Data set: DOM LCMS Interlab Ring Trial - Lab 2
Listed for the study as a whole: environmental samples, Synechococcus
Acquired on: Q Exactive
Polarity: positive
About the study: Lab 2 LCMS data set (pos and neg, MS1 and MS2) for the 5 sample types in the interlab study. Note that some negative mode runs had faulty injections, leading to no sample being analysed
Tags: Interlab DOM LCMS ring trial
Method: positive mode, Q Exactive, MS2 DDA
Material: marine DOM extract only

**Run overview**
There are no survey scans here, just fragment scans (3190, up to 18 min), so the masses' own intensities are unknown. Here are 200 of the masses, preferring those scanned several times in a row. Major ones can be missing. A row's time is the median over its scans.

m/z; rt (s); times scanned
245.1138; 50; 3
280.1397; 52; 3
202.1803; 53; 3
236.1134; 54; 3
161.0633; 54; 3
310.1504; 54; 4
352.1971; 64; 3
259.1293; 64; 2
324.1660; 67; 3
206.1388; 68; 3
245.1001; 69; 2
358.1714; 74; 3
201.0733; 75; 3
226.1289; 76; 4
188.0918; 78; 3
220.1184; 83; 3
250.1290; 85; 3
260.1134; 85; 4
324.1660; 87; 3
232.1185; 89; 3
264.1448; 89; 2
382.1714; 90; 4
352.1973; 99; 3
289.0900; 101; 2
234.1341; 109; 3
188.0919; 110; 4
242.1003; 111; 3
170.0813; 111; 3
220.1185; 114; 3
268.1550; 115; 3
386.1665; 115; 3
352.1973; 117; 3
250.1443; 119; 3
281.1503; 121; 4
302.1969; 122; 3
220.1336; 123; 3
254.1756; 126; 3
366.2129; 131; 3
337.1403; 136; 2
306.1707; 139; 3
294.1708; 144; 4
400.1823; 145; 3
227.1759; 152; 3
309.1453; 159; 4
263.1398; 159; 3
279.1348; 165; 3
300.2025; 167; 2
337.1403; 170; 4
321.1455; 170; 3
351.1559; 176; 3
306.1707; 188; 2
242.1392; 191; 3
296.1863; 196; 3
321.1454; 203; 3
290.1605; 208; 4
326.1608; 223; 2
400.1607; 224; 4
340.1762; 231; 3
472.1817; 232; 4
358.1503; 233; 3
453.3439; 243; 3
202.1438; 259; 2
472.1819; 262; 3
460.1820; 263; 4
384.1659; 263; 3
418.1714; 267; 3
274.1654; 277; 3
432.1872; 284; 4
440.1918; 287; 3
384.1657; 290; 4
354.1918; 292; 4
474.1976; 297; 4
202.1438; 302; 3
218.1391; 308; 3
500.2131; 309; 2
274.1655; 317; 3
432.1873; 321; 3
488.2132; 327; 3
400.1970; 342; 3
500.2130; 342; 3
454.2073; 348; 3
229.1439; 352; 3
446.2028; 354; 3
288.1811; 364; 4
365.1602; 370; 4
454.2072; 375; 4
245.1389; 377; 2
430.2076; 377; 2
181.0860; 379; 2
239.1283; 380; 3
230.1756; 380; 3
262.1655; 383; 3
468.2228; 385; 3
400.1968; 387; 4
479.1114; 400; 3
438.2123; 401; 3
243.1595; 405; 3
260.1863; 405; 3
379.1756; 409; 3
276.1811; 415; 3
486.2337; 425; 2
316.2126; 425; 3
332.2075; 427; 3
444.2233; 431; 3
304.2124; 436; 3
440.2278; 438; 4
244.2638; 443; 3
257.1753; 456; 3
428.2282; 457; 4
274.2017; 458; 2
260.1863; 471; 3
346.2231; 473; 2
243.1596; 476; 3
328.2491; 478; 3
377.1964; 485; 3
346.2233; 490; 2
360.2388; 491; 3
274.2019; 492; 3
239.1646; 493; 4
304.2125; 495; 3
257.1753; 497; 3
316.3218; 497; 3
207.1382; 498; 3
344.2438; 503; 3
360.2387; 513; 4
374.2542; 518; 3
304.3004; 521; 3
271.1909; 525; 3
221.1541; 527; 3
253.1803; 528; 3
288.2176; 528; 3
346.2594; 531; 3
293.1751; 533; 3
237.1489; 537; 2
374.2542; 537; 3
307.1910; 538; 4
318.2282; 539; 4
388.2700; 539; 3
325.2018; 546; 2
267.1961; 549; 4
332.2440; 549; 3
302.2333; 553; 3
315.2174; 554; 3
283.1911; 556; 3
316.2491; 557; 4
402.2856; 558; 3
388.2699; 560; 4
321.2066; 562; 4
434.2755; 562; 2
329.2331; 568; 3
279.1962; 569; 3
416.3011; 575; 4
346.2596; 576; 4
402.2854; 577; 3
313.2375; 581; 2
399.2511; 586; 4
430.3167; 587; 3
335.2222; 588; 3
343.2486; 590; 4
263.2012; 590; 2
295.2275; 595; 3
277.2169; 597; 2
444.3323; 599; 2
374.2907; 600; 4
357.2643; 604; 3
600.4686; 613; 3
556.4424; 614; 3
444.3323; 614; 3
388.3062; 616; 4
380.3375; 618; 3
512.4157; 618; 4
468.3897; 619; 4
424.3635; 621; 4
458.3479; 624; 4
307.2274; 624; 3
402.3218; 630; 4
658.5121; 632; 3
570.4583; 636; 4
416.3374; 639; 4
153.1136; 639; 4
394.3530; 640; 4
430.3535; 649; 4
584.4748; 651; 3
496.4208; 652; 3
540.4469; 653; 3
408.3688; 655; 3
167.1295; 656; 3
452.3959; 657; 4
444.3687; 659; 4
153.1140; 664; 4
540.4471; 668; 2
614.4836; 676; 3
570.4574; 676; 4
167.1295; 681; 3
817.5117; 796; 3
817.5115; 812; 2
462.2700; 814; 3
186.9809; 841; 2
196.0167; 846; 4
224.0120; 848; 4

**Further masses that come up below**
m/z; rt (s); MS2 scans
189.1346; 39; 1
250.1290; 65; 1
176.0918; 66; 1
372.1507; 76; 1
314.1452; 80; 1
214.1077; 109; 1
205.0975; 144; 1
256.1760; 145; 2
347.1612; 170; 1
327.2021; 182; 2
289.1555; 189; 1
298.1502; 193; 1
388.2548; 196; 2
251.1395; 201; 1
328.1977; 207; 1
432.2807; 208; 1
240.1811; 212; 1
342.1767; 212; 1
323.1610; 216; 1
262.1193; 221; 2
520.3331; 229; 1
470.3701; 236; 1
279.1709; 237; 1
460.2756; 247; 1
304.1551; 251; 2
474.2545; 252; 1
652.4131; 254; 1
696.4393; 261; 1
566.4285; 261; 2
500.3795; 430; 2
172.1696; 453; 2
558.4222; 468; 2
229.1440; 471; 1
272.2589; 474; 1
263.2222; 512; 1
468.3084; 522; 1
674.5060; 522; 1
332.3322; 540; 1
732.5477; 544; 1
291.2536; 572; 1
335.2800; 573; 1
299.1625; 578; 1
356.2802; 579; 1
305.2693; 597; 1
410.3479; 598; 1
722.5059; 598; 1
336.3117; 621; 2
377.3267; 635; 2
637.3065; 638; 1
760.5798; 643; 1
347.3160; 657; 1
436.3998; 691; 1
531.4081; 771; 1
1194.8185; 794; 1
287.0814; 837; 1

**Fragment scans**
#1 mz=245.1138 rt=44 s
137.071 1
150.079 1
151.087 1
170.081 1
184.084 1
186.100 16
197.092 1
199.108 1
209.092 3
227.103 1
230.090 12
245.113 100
[M+H]+ of C10H16N2O5, probably Palythine, COC1=C(NCC(=O)O)CC(O)(CO)CC1=N. Estimated probability 0.79. Likely class: Carboxylic acids and derivatives.
Peak assignments: 137.071 C7H9N2O+; 151.087 C8H11N2O+ loss of C2H6O4; 197.092 C9H13N2O3+ loss of CH4O2; 199.108 C9H15N2O3+ loss of CH2O2; 209.092 C10H13N2O3+ loss of 2 H2O; 227.103 C10H15N2O4+ loss of H2O; 230.090 C9H14N2O5+•; 245.113 C10H17N2O5+ precursor
Ranked candidates for C10H16N2O5 [M+H]+: Palythine, COC1=C(NCC(=O)O)CC(O)(CO)CC1=N (0.79); none of these (0.21)

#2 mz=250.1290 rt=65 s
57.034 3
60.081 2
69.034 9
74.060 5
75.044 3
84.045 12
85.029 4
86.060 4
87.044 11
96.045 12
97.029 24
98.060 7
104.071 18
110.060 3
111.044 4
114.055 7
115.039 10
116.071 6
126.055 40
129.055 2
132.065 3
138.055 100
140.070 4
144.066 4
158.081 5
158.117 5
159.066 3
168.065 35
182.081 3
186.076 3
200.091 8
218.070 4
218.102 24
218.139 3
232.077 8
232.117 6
[M+H]+ of C10H19NO6; a weak lead is COC1OC(CO)C(OC)C(O)C1NC(C)=O or something close to it. Estimated probability 0.50.
Peak assignments: 69.034 C4H5O+; 74.060 C3H8NO+; 84.045 C4H6NO+; 85.029 C4H5O2+; 87.044 C4H7O2+; 96.045 C5H6NO+; 97.029 C5H5O2+; 98.060 C5H8NO+; 104.071 C4H10NO2+; 111.044 C6H7O2+; 114.055 C5H8NO2+; 115.039 C5H7O3+; 116.071 C5H10NO2+; 126.055 C6H8NO2+; 138.055 C7H8NO2+; 158.081 C7H12NO3+ loss of C3H8O3; 158.117 C8H16NO2+ loss of C2H4O4; 168.065 C8H10NO3+; 200.091 C9H14NO4+; 218.102 C9H16NO5+ loss of CH4O; 232.117 C10H18NO5+ loss of H2O

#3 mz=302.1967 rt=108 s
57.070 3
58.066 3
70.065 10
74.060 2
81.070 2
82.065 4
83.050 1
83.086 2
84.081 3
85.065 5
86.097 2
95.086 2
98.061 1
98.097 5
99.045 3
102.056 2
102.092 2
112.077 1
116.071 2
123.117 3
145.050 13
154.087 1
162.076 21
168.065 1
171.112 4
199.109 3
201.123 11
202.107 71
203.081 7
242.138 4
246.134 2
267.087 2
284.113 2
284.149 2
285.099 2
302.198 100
[M+H]+ of C15H27NO5; best candidate, uncertain: CC1(C)CC(O)CC(C)(C)N1CCOC(=O)CCC(=O)O. Estimated probability 0.70.
Peak assignments: 70.065 C4H8N+; 82.065 C5H8N+; 84.081 C5H10N+; 85.065 C5H9O+; 98.097 C6H12N+; 123.117 C9H15+; 145.050 C6H9O4+; 162.076 C6H12NO4+; 202.107 C9H16NO4+; 302.198 C15H28NO5+ precursor
Ranked candidates for C15H27NO5 [M+H]+: CC1(C)CC(O)CC(C)(C)N1CCOC(=O)CCC(=O)O (0.70); none of these (0.30)

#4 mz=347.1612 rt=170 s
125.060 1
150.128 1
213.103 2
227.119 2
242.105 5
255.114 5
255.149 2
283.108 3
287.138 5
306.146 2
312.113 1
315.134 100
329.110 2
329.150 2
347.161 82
[M+H]+ of C18H22N2O5; a weak lead is COc1cc(-c2nc3c(n2O)C(=O)CC(C)(C)C3)cc(OC)c1OC or something close to it. Estimated probability 0.51.
Peak assignments: 255.114 C15H15N2O2+ loss of C3H8O3; 287.138 C16H19N2O3+ loss of C2H4O2; 315.134 C17H19N2O4+ loss of CH4O; 347.161 C18H23N2O5+ precursor

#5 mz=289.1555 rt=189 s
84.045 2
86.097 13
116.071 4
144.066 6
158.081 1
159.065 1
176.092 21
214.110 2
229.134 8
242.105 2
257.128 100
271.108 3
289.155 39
[M+H]+ of C16H20N2O3; best candidate, uncertain: COC(=O)c1ccc(C)cc1C1=NC(C)(C(C)C)C(=O)N1. Estimated probability 0.60.
Peak assignments: 86.097 C5H12N+; 116.071 C5H10NO2+; 144.066 C6H10NO3+; 229.134 C14H17N2O+ loss of C2H4O2; 257.128 C15H17N2O2+ loss of CH4O; 289.155 C16H21N2O3+ precursor
Ranked candidates for C16H20N2O3 [M+H]+: COC(=O)c1ccc(C)cc1C1=NC(C)(C(C)C)C(=O)N1 (0.60); Imazamethabenz methyl (meta), COC(=O)c1cc(C)ccc1C1=NC(C)(C(C)C)C(=O)N1 (0.16); Rollipyrrole, C=CC1=C(C)C(=O)NC1(C=C1NC(=O)C(CC)=C1C)OC (0.06); CCC1=C(C)C(=O)NC1=Cc1[nH]c(C)c(C(=O)OC)c1C (0.04); none of these (0.14)

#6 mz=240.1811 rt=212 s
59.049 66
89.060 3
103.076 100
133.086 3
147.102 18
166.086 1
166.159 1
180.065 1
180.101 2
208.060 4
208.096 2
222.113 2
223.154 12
C10H22O5, seen as [M+NH4]+; assigned to Tetraglyme, COCCOCCOCCOCCOC. Estimated probability 0.99.
Peak assignments: 59.049 C3H7O+; 103.076 C5H11O2+; 147.102 C7H15O3+; 223.154 C10H23O5+ loss of NH3
Ranked candidates for C10H22O5 [M+NH4]+: Tetraglyme, COCCOCCOCCOCCOC (0.99); none of these (0.01)

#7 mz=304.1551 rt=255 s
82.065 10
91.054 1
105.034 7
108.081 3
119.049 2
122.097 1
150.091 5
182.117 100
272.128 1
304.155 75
Level 2: Cocaine | C17H21NO4 | [M+H]+ | COC(=O)C1C(OC(=O)c2ccccc2)CC2CCC1N2C.
Peak assignments: 82.065 C5H8N+; 91.054 C7H7+; 105.034 C7H5O+ benzoyl; 108.081 C7H10N+; 119.049 C8H7O+; 122.097 C8H12N+; 150.091 C9H12NO+; 182.117 C10H16NO2+; 272.128 C16H18NO3+ loss of CH4O; 304.155 C17H22NO4+ precursor

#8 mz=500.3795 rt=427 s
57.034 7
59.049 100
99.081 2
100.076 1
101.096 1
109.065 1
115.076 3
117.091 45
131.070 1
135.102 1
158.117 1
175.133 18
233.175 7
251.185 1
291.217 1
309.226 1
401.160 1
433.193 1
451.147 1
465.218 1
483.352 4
[M+NH4]+ of C24H50O9, probably PPG (8), CC(O)COC(C)COC(C)COC(C)COC(C)COC(C)COC(C)COC(C)CO. Estimated probability 0.72.
Peak assignments: 57.034 C3H5O+; 59.049 C3H7O+; 117.091 C6H13O2+; 175.133 C9H19O3+; 233.175 C12H25O4+; 483.352 C24H51O9+ loss of NH3
Ranked candidates for C24H50O9 [M+NH4]+: PPG (8), CC(O)COC(C)COC(C)COC(C)COC(C)COC(C)COC(C)COC(C)CO (0.72); CC(O)COC(C)COC(C)COC(C)COCC(C)OCC(C)OCC(C)OCC(C)O (0.06); none of these (0.22)

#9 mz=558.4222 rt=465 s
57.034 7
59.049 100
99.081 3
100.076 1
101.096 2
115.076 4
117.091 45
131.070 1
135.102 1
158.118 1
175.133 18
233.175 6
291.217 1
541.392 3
C27H56O10, seen as [M+NH4]+; assigned to PPG (9), CC(O)COC(C)COC(C)COC(C)COC(C)COC(C)COC(C)COC(C)COC(C)CO. Estimated probability 0.97. Likely class: Organooxygen compounds.
Peak assignments: 57.034 C3H5O+; 59.049 C3H7O+; 117.091 C6H13O2+; 175.133 C9H19O3+; 233.175 C12H25O4+
Ranked candidates for C27H56O10 [M+NH4]+: PPG (9), CC(O)COC(C)COC(C)COC(C)COC(C)COC(C)COC(C)COC(C)COC(C)CO (0.97); none of these (0.03)

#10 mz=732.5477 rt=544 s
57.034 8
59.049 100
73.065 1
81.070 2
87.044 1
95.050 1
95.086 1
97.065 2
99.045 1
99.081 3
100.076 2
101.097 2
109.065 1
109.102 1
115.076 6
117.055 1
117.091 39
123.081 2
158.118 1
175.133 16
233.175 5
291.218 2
C36H74O13, seen as [M+NH4]+; assigned to PPG (12), CC(O)COC(C)COC(C)COC(C)COC(C)COC(C)COC(C)COC(C)COC(C)COC(C)COC(C)COC(C)CO. Estimated probability 0.95. Likely class: Organooxygen compounds.
Peak assignments: 57.034 C3H5O+; 59.049 C3H7O+; 115.076 C6H11O2+; 117.091 C6H13O2+; 175.133 C9H19O3+; 233.175 C12H25O4+
Ranked candidates for C36H74O13 [M+NH4]+: PPG (12), CC(O)COC(C)COC(C)COC(C)COC(C)COC(C)COC(C)COC(C)COC(C)COC(C)COC(C)COC(C)CO (0.95); none of these (0.05)

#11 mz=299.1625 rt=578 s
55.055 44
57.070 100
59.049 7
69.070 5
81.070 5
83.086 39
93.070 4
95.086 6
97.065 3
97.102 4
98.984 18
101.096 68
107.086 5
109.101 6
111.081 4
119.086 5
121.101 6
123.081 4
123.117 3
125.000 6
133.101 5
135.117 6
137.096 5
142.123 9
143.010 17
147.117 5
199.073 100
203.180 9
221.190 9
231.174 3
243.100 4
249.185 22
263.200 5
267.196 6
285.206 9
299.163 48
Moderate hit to Bis(2-butoxyethyl) hydrogen phosphate, CCCCOCCOP(=O)(O)OCCOCCCC; C12H27O6P as [M+H]+. The formula is firmer than the structure.
Peak assignments: 55.055 C4H7+; 57.070 C4H9+; 59.049 C3H7O+; 83.086 C6H11+; 98.984 H4O4P+; 101.096 C6H13O+; 143.010 C2H8O5P+; 199.073 C6H16O5P+; 299.163 C12H28O6P+ precursor

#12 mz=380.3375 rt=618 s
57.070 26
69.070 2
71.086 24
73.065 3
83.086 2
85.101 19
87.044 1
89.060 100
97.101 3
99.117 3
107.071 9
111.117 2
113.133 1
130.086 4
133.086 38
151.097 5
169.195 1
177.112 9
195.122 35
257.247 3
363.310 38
[M+NH4]+ of C20H42O5; probably 3,6,9,12-Tetraoxatetracosan-1-ol, CCCCCCCCCCCCOCCOCCOCCOCCO or a near isomer. Estimated probability 0.80.
Peak assignments: 57.070 C4H9+; 71.086 C5H11+; 85.101 C6H13+; 107.071 C4H11O3+; 151.097 C6H15O4+; 195.122 C8H19O5+; 363.310 C20H43O5+ loss of NH3

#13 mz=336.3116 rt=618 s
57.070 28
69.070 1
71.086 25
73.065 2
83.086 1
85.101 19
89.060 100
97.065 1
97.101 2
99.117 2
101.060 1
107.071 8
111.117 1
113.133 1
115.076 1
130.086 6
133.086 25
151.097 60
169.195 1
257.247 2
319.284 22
[M+NH4]+ of C18H38O4; probably Triethylene Glycol Monododecyl Ether, CCCCCCCCCCCCOCCOCCOCCO or a near isomer. Estimated probability 0.79.
Peak assignments: 57.070 C4H9+; 71.086 C5H11+; 85.101 C6H13+; 107.071 C4H11O3+; 151.097 C6H15O4+; 319.284 C18H39O4+ loss of NH3

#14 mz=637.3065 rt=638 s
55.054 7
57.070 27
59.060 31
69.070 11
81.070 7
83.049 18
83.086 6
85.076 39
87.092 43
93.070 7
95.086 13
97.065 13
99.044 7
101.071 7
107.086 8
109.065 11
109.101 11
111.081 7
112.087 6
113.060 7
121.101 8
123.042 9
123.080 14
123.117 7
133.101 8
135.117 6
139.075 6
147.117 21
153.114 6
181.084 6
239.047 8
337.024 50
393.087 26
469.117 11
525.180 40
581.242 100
[M+H]+ of C33H50O8P2; best candidate, uncertain: CC(C)(C)c1ccc(OP2(=O)OCC3(CO2)COP(=O)(Oc2ccc(C(C)(C)C)cc2C(C)(C)C)OC3)c(C(C)(C)C)c1. This scan alone may not settle the call. Estimated probability 0.60.
Peak assignments: 55.054 C4H7+; 57.070 C4H9+; 69.070 C5H9+; 81.070 C6H9+; 83.049 C5H7O+; 83.086 C6H11+; 93.070 C7H9+; 95.086 C7H11+; 97.065 C6H9O+; 99.044 C5H7O2+; 107.086 C8H11+; 109.065 C7H9O+; 109.101 C8H13+; 111.081 C7H11O+; 113.060 C6H9O2+; 121.101 C9H13+; 123.117 C9H15+; 133.101 C10H13+; 135.117 C10H15+; 139.075 C8H11O2+; 147.117 C11H15+; 239.047 C11H12O4P+; 337.024 C11H15O8P2+; 393.087 C15H23O8P2+; 469.117 C21H27O8P2+; 525.180 C25H35O8P2+; 581.242 C29H43O8P2+ loss of C4H8
Ranked candidates for C33H50O8P2 [M+H]+: CC(C)(C)c1ccc(OP2(=O)OCC3(CO2)COP(=O)(Oc2ccc(C(C)(C)C)cc2C(C)(C)C)OC3)c(C(C)(C)C)c1 (0.60); none of these (0.40)

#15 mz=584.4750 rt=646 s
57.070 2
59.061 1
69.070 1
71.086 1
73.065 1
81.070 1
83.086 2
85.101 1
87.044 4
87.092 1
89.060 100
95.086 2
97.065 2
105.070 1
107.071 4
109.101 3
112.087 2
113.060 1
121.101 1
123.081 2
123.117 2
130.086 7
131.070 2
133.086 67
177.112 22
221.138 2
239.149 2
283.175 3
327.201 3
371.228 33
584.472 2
[M+NH4]+ of C30H62O9; a weak lead is CCCCCCCCCCCCCCOCCOCCOCCOCCOCCOCCOCCOCCO or something close to it. Estimated probability 0.59. Likely class: Organooxygen compounds.
Peak assignments: 87.044 C4H7O2+; 89.060 C4H9O2+; 133.086 C6H13O3+; 177.112 C8H17O4+; 371.228 C16H35O9+; 584.472 C30H66NO9+ precursor

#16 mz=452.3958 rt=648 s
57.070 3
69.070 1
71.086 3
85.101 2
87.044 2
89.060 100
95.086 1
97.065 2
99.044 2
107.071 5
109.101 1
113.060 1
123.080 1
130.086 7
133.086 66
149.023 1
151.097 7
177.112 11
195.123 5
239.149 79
[M+NH4]+ of C24H50O6; probably CCCCCCCCCCCCCCOCCOCCOCCOCCOCCO or a near isomer. Estimated probability 0.75.
Peak assignments: 107.071 C4H11O3+; 151.097 C6H15O4+; 195.123 C8H19O5+; 239.149 C10H23O6+

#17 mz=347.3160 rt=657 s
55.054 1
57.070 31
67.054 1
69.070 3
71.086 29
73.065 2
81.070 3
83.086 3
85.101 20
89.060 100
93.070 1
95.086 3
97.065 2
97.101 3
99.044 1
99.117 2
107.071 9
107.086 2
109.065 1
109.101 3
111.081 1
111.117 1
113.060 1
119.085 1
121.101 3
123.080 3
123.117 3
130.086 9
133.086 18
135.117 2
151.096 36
[M+H]+ of C20H42O4; a weak lead is 2-[2-(2-tetradecoxyethoxy)ethoxy]ethanol, CCCCCCCCCCCCCCOCCOCCOCCO or something close to it. Estimated probability 0.52.
Peak assignments: 57.070 C4H9+; 71.086 C5H11+; 85.101 C6H13+; 107.071 C4H11O3+; 151.096 C6H15O4+

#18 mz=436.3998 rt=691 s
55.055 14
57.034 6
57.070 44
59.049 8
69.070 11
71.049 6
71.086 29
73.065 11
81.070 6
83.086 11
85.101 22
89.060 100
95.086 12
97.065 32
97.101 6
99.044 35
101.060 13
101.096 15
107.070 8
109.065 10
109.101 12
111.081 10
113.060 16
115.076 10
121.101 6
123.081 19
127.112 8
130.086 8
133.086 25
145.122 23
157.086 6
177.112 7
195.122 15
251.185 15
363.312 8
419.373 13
[M+NH4]+ of C24H50O5; a weak lead is 1-[2-[2-[2-(2-butoxyethoxy)ethoxy]ethoxy]ethoxy]dodecane, CCCCCCCCCCCCOCCOCCOCCOCCOCCCC or something close to it. Estimated probability 0.50.
Peak assignments: 55.055 C4H7+; 57.034 C3H5O+; 57.070 C4H9+; 59.049 C3H7O+; 69.070 C5H9+; 71.049 C4H7O+; 71.086 C5H11+; 73.065 C4H9O+; 81.070 C6H9+; 83.086 C6H11+; 85.101 C6H13+; 95.086 C7H11+; 97.065 C6H9O+; 97.101 C7H13+; 99.044 C5H7O2+; 101.060 C5H9O2+; 101.096 C6H13O+; 107.070 C4H11O3+; 109.065 C7H9O+; 109.101 C8H13+; 111.081 C7H11O+; 113.060 C6H9O2+; 115.076 C6H11O2+; 121.101 C9H13+; 127.112 C8H15O+; 145.122 C8H17O2+; 157.086 C8H13O3+; 195.122 C8H19O5+; 251.185 C12H27O5+; 363.312 C20H43O5+ loss of C4H11N; 419.373 C24H51O5+ loss of NH3
Ranked candidates for C24H50O5 [M+NH4]+: 1-[2-[2-[2-(2-butoxyethoxy)ethoxy]ethoxy]ethoxy]dodecane, CCCCCCCCCCCCOCCOCCOCCOCCOCCCC (0.29); none of these (0.71)

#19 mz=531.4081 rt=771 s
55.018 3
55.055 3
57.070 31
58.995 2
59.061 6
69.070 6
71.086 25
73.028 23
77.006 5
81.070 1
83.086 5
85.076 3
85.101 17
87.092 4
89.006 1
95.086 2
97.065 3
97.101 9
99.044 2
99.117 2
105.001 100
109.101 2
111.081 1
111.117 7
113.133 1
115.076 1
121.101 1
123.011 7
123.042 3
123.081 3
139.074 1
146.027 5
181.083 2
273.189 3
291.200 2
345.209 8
[M+H]+ of C30H58O5S; probably CCCCCCCCCCCCOC(=O)CCSCCC(=O)OCCCCCCC(O)CCCCC or a near isomer. Estimated probability 0.86.
Peak assignments: 57.070 C4H9+; 69.070 C5H9+; 71.086 C5H11+; 73.028 C3H5O2+; 77.006 C2H5OS+; 83.086 C6H11+; 85.101 C6H13+; 97.101 C7H13+; 105.001 C3H5O2S+; 111.117 C8H15+; 123.011 C3H7O3S+; 345.209 C18H33O4S+

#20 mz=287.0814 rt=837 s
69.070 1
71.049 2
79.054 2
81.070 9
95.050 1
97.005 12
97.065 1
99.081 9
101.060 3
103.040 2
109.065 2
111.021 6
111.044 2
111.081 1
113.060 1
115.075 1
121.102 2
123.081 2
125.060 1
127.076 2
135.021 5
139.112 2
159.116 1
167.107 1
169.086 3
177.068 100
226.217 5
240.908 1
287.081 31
[M+H]+ of C9H20O6P2, probably CCC1(COP(C)(=O)OC)COP(C)(=O)OC1. Estimated probability 0.76.
Peak assignments: 81.070 C6H9+; 97.005 CH6O3P+; 99.081 C6H11O+; 111.021 C2H8O3P+; 135.021 C4H8O3P+; 177.068 C7H14O3P+; 287.081 C9H21O6P2+ precursor
Ranked candidates for C9H20O6P2 [M+H]+: CCC1(COP(C)(=O)OC)COP(C)(=O)OC1 (0.76); none of these (0.24)

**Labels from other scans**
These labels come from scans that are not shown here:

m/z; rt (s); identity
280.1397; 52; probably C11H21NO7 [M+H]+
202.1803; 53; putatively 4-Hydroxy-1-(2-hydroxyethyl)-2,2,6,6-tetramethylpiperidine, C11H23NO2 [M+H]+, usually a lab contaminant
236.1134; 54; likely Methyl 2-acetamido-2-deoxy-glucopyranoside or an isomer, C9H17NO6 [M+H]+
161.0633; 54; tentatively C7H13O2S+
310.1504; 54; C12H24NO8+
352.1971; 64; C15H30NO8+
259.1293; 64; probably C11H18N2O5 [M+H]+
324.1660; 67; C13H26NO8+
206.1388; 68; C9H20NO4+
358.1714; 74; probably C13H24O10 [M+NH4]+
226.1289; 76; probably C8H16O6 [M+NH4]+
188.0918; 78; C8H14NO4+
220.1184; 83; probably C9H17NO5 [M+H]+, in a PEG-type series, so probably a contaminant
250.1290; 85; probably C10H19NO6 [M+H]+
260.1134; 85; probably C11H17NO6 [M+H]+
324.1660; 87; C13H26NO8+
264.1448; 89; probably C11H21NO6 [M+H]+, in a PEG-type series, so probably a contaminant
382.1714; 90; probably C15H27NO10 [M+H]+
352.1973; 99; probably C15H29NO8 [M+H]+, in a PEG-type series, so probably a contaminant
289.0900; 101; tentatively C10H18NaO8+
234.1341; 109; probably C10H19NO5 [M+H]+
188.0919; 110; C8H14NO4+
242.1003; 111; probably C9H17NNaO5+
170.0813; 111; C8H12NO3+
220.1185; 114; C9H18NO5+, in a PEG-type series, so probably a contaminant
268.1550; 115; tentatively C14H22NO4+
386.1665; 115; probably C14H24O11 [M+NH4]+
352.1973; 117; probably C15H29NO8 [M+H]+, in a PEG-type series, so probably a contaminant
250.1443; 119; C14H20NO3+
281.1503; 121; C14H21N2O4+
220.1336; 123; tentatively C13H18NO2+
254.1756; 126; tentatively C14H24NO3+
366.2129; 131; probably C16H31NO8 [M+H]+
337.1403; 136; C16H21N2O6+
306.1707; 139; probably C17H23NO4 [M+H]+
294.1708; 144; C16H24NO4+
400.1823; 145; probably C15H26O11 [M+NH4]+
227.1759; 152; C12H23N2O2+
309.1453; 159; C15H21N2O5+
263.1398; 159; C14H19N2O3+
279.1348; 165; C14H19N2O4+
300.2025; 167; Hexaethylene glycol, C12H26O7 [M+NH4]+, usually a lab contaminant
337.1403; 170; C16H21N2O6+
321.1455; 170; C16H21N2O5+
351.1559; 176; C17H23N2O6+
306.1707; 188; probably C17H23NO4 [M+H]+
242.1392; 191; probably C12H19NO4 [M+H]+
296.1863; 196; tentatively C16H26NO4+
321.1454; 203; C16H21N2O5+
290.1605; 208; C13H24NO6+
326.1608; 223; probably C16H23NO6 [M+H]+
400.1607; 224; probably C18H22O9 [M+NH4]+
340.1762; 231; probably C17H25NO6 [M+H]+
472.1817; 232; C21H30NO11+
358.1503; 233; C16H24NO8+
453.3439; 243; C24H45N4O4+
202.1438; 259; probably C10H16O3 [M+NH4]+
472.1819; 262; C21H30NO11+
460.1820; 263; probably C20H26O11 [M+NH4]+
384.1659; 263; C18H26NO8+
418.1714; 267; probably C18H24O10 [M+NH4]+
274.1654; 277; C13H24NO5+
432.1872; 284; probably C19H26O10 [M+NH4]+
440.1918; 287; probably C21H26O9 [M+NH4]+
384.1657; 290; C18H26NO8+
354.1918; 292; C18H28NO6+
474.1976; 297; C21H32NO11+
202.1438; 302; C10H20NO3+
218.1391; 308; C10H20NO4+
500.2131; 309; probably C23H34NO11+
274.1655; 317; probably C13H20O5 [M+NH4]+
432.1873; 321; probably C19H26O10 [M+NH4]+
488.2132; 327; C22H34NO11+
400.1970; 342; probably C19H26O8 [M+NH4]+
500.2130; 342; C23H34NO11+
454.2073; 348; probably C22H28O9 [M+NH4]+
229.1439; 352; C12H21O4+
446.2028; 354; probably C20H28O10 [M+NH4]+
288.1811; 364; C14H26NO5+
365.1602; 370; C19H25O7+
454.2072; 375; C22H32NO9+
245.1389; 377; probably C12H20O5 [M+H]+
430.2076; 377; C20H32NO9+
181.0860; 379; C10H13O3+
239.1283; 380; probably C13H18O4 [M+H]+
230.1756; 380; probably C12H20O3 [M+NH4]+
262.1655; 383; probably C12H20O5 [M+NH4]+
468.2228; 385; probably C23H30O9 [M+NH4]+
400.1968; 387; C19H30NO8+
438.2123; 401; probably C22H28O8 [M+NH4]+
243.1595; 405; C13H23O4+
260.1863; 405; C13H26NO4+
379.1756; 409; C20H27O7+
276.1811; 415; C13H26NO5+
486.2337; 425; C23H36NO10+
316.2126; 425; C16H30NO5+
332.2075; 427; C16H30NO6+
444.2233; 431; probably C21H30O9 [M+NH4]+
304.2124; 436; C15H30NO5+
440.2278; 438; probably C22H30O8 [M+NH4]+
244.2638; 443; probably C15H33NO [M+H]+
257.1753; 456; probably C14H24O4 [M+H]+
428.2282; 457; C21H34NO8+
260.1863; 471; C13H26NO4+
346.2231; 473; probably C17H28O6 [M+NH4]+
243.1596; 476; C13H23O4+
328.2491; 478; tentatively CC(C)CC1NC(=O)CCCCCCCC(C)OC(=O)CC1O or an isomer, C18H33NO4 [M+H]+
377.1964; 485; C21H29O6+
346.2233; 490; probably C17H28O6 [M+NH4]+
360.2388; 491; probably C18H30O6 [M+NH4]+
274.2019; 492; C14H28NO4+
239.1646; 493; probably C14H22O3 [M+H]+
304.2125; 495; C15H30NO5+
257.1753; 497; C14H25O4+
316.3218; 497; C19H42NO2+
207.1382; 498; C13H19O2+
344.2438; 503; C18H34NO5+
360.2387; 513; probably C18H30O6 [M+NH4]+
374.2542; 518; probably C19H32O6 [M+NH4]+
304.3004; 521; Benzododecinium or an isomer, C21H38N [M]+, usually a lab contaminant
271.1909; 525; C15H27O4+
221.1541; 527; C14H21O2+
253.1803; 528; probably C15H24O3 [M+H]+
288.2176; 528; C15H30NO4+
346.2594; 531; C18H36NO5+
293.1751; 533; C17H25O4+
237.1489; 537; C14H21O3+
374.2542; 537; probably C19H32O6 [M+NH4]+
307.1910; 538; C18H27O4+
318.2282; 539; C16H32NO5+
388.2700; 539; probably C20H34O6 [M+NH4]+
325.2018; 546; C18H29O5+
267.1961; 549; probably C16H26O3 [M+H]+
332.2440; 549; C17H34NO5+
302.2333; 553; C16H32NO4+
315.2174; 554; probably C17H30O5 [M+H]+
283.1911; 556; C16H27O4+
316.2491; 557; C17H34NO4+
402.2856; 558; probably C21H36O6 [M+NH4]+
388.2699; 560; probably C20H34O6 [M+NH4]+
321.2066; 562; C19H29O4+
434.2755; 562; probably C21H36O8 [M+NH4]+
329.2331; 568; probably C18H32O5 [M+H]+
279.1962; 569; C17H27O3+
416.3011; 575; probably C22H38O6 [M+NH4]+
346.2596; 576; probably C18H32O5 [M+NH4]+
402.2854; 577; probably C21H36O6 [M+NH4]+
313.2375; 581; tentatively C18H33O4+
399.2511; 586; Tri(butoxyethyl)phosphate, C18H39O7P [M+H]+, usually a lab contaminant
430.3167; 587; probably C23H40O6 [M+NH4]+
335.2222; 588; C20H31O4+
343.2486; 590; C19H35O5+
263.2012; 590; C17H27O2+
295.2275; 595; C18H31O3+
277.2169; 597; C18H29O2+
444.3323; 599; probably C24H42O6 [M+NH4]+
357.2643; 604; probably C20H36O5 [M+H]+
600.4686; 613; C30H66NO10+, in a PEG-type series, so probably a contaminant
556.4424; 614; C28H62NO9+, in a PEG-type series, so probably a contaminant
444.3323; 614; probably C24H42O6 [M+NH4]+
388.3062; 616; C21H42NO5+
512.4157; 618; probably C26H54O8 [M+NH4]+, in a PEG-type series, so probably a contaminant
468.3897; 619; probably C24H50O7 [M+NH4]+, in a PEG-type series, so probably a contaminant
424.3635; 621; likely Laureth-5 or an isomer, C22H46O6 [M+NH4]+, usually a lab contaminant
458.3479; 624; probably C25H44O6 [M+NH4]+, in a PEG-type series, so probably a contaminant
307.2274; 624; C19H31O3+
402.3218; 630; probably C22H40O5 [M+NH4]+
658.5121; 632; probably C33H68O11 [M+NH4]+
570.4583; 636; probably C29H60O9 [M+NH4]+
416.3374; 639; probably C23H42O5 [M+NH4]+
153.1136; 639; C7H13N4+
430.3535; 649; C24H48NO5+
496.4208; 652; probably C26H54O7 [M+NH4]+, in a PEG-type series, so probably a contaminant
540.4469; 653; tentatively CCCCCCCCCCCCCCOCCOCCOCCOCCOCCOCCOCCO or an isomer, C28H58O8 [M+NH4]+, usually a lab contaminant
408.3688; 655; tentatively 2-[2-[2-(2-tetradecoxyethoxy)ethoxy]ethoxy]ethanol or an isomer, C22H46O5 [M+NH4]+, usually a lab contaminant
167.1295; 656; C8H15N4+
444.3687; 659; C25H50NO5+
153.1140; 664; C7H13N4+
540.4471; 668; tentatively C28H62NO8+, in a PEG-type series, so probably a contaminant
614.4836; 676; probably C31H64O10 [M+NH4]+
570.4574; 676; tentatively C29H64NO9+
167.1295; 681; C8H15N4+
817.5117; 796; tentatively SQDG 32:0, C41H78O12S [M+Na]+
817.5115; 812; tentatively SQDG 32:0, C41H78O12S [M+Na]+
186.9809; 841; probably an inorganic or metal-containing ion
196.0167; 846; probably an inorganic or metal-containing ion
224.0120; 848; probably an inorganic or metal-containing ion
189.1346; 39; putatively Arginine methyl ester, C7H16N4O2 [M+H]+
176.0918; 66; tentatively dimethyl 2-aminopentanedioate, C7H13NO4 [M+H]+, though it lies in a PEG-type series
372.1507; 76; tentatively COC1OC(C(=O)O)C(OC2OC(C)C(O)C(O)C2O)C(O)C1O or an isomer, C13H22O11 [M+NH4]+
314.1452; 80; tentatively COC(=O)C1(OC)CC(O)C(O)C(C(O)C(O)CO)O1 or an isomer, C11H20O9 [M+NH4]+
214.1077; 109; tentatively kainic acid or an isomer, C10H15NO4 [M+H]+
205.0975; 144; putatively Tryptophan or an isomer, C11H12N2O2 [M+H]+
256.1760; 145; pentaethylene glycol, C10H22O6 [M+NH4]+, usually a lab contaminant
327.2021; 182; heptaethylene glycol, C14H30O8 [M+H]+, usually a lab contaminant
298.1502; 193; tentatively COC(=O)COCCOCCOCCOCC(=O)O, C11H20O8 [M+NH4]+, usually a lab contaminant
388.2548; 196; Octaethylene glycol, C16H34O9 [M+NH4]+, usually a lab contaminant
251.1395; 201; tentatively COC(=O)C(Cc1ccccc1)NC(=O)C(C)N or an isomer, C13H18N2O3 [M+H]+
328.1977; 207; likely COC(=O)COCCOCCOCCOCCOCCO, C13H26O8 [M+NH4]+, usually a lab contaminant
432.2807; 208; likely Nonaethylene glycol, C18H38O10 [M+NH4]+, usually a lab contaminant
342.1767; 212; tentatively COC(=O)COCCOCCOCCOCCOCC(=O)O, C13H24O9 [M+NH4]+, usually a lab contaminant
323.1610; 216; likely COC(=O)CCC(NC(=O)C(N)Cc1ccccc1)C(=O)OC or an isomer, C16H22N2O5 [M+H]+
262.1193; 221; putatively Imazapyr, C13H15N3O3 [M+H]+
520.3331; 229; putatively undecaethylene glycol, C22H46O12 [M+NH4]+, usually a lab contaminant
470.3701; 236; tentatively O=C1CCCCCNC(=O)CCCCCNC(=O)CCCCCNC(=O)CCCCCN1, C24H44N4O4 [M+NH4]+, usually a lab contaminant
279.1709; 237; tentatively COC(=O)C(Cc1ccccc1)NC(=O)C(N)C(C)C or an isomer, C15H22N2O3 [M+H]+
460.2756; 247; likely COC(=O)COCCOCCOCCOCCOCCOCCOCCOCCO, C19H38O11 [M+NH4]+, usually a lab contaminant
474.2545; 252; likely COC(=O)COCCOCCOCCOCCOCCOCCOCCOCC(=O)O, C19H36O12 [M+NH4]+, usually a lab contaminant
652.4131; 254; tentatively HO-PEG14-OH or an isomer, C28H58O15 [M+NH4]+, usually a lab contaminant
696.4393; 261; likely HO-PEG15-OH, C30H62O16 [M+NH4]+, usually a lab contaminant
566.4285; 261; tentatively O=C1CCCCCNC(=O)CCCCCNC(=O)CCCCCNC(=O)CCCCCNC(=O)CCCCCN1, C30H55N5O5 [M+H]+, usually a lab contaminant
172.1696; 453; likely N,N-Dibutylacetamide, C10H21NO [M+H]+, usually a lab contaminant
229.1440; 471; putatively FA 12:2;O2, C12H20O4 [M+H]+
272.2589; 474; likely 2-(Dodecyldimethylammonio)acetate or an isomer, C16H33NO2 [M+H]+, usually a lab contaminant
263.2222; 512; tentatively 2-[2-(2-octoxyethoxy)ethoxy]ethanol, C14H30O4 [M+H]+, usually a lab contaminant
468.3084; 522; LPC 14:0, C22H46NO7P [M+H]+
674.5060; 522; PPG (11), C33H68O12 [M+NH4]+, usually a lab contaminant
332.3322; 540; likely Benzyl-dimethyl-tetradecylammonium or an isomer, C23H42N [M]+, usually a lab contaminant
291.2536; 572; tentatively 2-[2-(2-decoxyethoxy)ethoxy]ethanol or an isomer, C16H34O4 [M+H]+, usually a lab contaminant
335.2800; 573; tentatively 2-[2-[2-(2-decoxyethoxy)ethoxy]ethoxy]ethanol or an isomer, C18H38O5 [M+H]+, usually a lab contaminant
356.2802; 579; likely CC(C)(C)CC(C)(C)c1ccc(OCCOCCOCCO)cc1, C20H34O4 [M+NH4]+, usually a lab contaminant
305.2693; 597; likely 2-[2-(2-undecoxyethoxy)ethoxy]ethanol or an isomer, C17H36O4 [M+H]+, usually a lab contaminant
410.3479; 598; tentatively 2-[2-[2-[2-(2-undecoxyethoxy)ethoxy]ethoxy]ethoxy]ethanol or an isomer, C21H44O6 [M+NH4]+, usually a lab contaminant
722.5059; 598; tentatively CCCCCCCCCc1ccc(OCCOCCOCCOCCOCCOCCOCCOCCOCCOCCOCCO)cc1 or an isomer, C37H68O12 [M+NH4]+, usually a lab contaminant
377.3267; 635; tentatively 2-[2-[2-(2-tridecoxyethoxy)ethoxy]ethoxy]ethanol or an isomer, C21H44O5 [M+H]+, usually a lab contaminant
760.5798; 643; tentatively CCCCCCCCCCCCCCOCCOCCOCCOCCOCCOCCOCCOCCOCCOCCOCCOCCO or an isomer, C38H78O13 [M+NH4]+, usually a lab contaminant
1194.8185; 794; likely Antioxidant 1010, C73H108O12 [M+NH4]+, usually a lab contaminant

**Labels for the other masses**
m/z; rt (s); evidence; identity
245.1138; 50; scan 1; likely Palythine, C10H16N2O5 [M+H]+
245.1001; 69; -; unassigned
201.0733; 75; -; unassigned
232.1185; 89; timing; probably [M+H-H2O]+ of the molecule that gives 250.1290 (C10H19NO6)
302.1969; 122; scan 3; tentatively CC1(C)CC(O)CC(C)(C)N1CCOC(=O)CCC(=O)O, C15H27NO5 [M+H]+, usually a lab contaminant
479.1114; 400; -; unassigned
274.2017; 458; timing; probably [M+NH4]+ of the molecule that gives 257.1753 (C14H24O4)
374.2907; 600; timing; probably [M+NH4]+ of the molecule that gives 357.2643 (C20H36O5)
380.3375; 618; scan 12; likely 3,6,9,12-Tetraoxatetracosan-1-ol or an isomer, C20H42O5 [M+NH4]+, usually a lab contaminant
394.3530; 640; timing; probably [M+NH4]+ of the molecule that gives 377.3267 (C21H44O5), usually a lab contaminant
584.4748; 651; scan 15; tentatively CCCCCCCCCCCCCCOCCOCCOCCOCCOCCOCCOCCOCCO or an isomer, C30H62O9 [M+NH4]+, usually a lab contaminant
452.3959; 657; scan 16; likely CCCCCCCCCCCCCCOCCOCCOCCOCCOCCO or an isomer, C24H50O6 [M+NH4]+, usually a lab contaminant
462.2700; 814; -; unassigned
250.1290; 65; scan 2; tentatively COC1OC(CO)C(OC)C(O)C1NC(C)=O or an isomer, C10H19NO6 [M+H]+
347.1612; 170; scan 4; tentatively COc1cc(-c2nc3c(n2O)C(=O)CC(C)(C)C3)cc(OC)c1OC or an isomer, C18H22N2O5 [M+H]+
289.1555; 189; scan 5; tentatively COC(=O)c1ccc(C)cc1C1=NC(C)(C(C)C)C(=O)N1, C16H20N2O3 [M+H]+
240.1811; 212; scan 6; Tetraglyme, C10H22O5 [M+NH4]+, usually a lab contaminant
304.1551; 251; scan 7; putatively Cocaine, C17H21NO4 [M+H]+
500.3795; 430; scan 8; likely PPG (8), C24H50O9 [M+NH4]+, usually a lab contaminant
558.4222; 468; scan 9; PPG (9), C27H56O10 [M+NH4]+, usually a lab contaminant
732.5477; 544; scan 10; PPG (12), C36H74O13 [M+NH4]+, usually a lab contaminant
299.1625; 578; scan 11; tentatively Bis(2-butoxyethyl) hydrogen phosphate or an isomer, C12H27O6P [M+H]+, usually a lab contaminant
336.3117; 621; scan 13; likely Triethylene Glycol Monododecyl Ether or an isomer, C18H38O4 [M+NH4]+, usually a lab contaminant
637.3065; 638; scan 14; tentatively CC(C)(C)c1ccc(OP2(=O)OCC3(CO2)COP(=O)(Oc2ccc(C(C)(C)C)cc2C(C)(C)C)OC3)c(C(C)(C)C)c1, C33H50O8P2 [M+H]+, usually a lab contaminant
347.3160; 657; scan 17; tentatively 2-[2-(2-tetradecoxyethoxy)ethoxy]ethanol or an isomer, C20H42O4 [M+H]+, usually a lab contaminant
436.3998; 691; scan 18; tentatively 1-[2-[2-[2-(2-butoxyethoxy)ethoxy]ethoxy]ethoxy]dodecane or an isomer, C24H50O5 [M+NH4]+, usually a lab contaminant
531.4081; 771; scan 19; likely CCCCCCCCCCCCOC(=O)CCSCCC(=O)OCCCCCCC(O)CCCCC or an isomer, C30H58O5S [M+H]+, usually a lab contaminant
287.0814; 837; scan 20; likely CCC1(COP(C)(=O)OC)COP(C)(=O)OC1, C9H20O6P2 [M+H]+, usually a lab contaminant

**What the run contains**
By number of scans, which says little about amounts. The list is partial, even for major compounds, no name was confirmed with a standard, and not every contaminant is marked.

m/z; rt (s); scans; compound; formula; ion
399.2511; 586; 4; Tri(butoxyethyl)phosphate, usually a lab contaminant; C18H39O7P; [M+H]+
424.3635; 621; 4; likely Laureth-5 or an isomer, usually a lab contaminant; C22H46O6; [M+NH4]+
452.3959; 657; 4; likely CCCCCCCCCCCCCCOCCOCCOCCOCCOCCO or an isomer, usually a lab contaminant; C24H50O6; [M+NH4]+
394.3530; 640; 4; tentatively 2-[2-[2-(2-tridecoxyethoxy)ethoxy]ethoxy]ethanol or an isomer, usually a lab contaminant; C21H44O5; probably [M+NH4]+
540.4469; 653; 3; tentatively CCCCCCCCCCCCCCOCCOCCOCCOCCOCCOCCOCCO or an isomer, usually a lab contaminant; C28H58O8; [M+NH4]+
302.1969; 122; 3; tentatively CC1(C)CC(O)CC(C)(C)N1CCOC(=O)CCC(=O)O, usually a lab contaminant; C15H27NO5; [M+H]+
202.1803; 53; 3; putatively 4-Hydroxy-1-(2-hydroxyethyl)-2,2,6,6-tetramethylpiperidine, usually a lab contaminant; C11H23NO2; [M+H]+
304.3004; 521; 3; Benzododecinium or an isomer, usually a lab contaminant; C21H38N; [M]+
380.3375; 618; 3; likely 3,6,9,12-Tetraoxatetracosan-1-ol or an isomer, usually a lab contaminant; C20H42O5; [M+NH4]+
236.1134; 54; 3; likely Methyl 2-acetamido-2-deoxy-glucopyranoside or an isomer; C9H17NO6; [M+H]+
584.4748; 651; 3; tentatively CCCCCCCCCCCCCCOCCOCCOCCOCCOCCOCCOCCOCCO or an isomer, usually a lab contaminant; C30H62O9; [M+NH4]+
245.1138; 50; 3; likely Palythine; C10H16N2O5; [M+H]+
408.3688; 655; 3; tentatively 2-[2-[2-(2-tetradecoxyethoxy)ethoxy]ethoxy]ethanol or an isomer, usually a lab contaminant; C22H46O5; [M+NH4]+
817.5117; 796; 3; tentatively SQDG 32:0; C41H78O12S; [M+Na]+
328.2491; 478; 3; tentatively CC(C)CC1NC(=O)CCCCCCCC(C)OC(=O)CC1O or an isomer; C18H33NO4; [M+H]+
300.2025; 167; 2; Hexaethylene glycol, usually a lab contaminant; C12H26O7; [M+NH4]+
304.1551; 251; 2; putatively Cocaine; C17H21NO4; [M+H]+
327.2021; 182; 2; heptaethylene glycol, usually a lab contaminant; C14H30O8; [M+H]+
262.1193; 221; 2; putatively Imazapyr; C13H15N3O3; [M+H]+
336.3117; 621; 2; likely Triethylene Glycol Monododecyl Ether or an isomer, usually a lab contaminant; C18H38O4; [M+NH4]+
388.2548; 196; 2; Octaethylene glycol, usually a lab contaminant; C16H34O9; [M+NH4]+
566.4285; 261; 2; tentatively O=C1CCCCCNC(=O)CCCCCNC(=O)CCCCCNC(=O)CCCCCNC(=O)CCCCCN1, usually a lab contaminant; C30H55N5O5; [M+H]+
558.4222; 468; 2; PPG (9), usually a lab contaminant; C27H56O10; [M+NH4]+
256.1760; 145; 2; pentaethylene glycol, usually a lab contaminant; C10H22O6; [M+NH4]+
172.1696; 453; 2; likely N,N-Dibutylacetamide, usually a lab contaminant; C10H21NO; [M+H]+
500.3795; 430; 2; likely PPG (8), usually a lab contaminant; C24H50O9; [M+NH4]+
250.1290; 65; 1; tentatively COC1OC(CO)C(OC)C(O)C1NC(C)=O or an isomer; C10H19NO6; [M+H]+
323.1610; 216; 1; likely COC(=O)CCC(NC(=O)C(N)Cc1ccccc1)C(=O)OC or an isomer; C16H22N2O5; [M+H]+
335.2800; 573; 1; tentatively 2-[2-[2-(2-decoxyethoxy)ethoxy]ethoxy]ethanol or an isomer, usually a lab contaminant; C18H38O5; [M+H]+
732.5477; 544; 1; PPG (12), usually a lab contaminant; C36H74O13; [M+NH4]+
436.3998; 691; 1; tentatively 1-[2-[2-[2-(2-butoxyethoxy)ethoxy]ethoxy]ethoxy]dodecane or an isomer, usually a lab contaminant; C24H50O5; [M+NH4]+
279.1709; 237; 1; tentatively COC(=O)C(Cc1ccccc1)NC(=O)C(N)C(C)C or an isomer; C15H22N2O3; [M+H]+
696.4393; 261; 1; likely HO-PEG15-OH, usually a lab contaminant; C30H62O16; [M+NH4]+
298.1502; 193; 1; tentatively COC(=O)COCCOCCOCCOCC(=O)O, usually a lab contaminant; C11H20O8; [M+NH4]+
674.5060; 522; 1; PPG (11), usually a lab contaminant; C33H68O12; [M+NH4]+
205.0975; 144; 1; putatively Tryptophan or an isomer; C11H12N2O2; [M+H]+
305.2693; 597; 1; likely 2-[2-(2-undecoxyethoxy)ethoxy]ethanol or an isomer, usually a lab contaminant; C17H36O4; [M+H]+
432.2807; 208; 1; likely Nonaethylene glycol, usually a lab contaminant; C18H38O10; [M+NH4]+
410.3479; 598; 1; tentatively 2-[2-[2-[2-(2-undecoxyethoxy)ethoxy]ethoxy]ethoxy]ethanol or an isomer, usually a lab contaminant; C21H44O6; [M+NH4]+
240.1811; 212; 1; Tetraglyme, usually a lab contaminant; C10H22O5; [M+NH4]+
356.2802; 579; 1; likely CC(C)(C)CC(C)(C)c1ccc(OCCOCCOCCO)cc1, usually a lab contaminant; C20H34O4; [M+NH4]+
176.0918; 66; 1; tentatively dimethyl 2-aminopentanedioate; C7H13NO4; [M+H]+
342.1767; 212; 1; tentatively COC(=O)COCCOCCOCCOCCOCC(=O)O, usually a lab contaminant; C13H24O9; [M+NH4]+
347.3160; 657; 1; tentatively 2-[2-(2-tetradecoxyethoxy)ethoxy]ethanol or an isomer, usually a lab contaminant; C20H42O4; [M+H]+
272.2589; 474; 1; likely 2-(Dodecyldimethylammonio)acetate or an isomer, usually a lab contaminant; C16H33NO2; [M+H]+
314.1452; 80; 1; tentatively COC(=O)C1(OC)CC(O)C(O)C(C(O)C(O)CO)O1 or an isomer; C11H20O9; [M+NH4]+
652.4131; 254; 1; tentatively HO-PEG14-OH or an isomer, usually a lab contaminant; C28H58O15; [M+NH4]+
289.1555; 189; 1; tentatively COC(=O)c1ccc(C)cc1C1=NC(C)(C(C)C)C(=O)N1; C16H20N2O3; [M+H]+
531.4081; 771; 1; likely CCCCCCCCCCCCOC(=O)CCSCCC(=O)OCCCCCCC(O)CCCCC or an isomer, usually a lab contaminant; C30H58O5S; [M+H]+
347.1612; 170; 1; tentatively COc1cc(-c2nc3c(n2O)C(=O)CC(C)(C)C3)cc(OC)c1OC or an isomer; C18H22N2O5; [M+H]+
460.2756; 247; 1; likely COC(=O)COCCOCCOCCOCCOCCOCCOCCOCCO, usually a lab contaminant; C19H38O11; [M+NH4]+
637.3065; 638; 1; tentatively CC(C)(C)c1ccc(OP2(=O)OCC3(CO2)COP(=O)(Oc2ccc(C(C)(C)C)cc2C(C)(C)C)OC3)c(C(C)(C)C)c1, usually a lab contaminant; C33H50O8P2; [M+H]+
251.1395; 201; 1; tentatively COC(=O)C(Cc1ccccc1)NC(=O)C(C)N or an isomer; C13H18N2O3; [M+H]+
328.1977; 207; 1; likely COC(=O)COCCOCCOCCOCCOCCO, usually a lab contaminant; C13H26O8; [M+NH4]+
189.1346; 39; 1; putatively Arginine methyl ester; C7H16N4O2; [M+H]+
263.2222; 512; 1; tentatively 2-[2-(2-octoxyethoxy)ethoxy]ethanol, usually a lab contaminant; C14H30O4; [M+H]+
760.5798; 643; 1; tentatively CCCCCCCCCCCCCCOCCOCCOCCOCCOCCOCCOCCOCCOCCOCCOCCOCCO or an isomer, usually a lab contaminant; C38H78O13; [M+NH4]+
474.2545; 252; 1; likely COC(=O)COCCOCCOCCOCCOCCOCCOCCOCC(=O)O, usually a lab contaminant; C19H36O12; [M+NH4]+
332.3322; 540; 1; likely Benzyl-dimethyl-tetradecylammonium or an isomer, usually a lab contaminant; C23H42N; [M]+
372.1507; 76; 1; tentatively COC1OC(C(=O)O)C(OC2OC(C)C(O)C(O)C2O)C(O)C1O or an isomer; C13H22O11; [M+NH4]+
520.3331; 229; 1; putatively undecaethylene glycol, usually a lab contaminant; C22H46O12; [M+NH4]+
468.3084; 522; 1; LPC 14:0; C22H46NO7P; [M+H]+
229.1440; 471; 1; putatively FA 12:2;O2; C12H20O4; [M+H]+
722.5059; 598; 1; tentatively CCCCCCCCCc1ccc(OCCOCCOCCOCCOCCOCCOCCOCCOCCOCCOCCO)cc1 or an isomer, usually a lab contaminant; C37H68O12; [M+NH4]+
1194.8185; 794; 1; likely Antioxidant 1010, usually a lab contaminant; C73H108O12; [M+NH4]+
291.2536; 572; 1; tentatively 2-[2-(2-decoxyethoxy)ethoxy]ethanol or an isomer, usually a lab contaminant; C16H34O4; [M+H]+
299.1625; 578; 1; tentatively Bis(2-butoxyethyl) hydrogen phosphate or an isomer, usually a lab contaminant; C12H27O6P; [M+H]+
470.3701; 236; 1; tentatively O=C1CCCCCNC(=O)CCCCCNC(=O)CCCCCNC(=O)CCCCCN1, usually a lab contaminant; C24H44N4O4; [M+NH4]+
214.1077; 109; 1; tentatively kainic acid or an isomer; C10H15NO4; [M+H]+
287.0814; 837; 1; likely CCC1(COP(C)(=O)OC)COP(C)(=O)OC1, usually a lab contaminant; C9H20O6P2; [M+H]+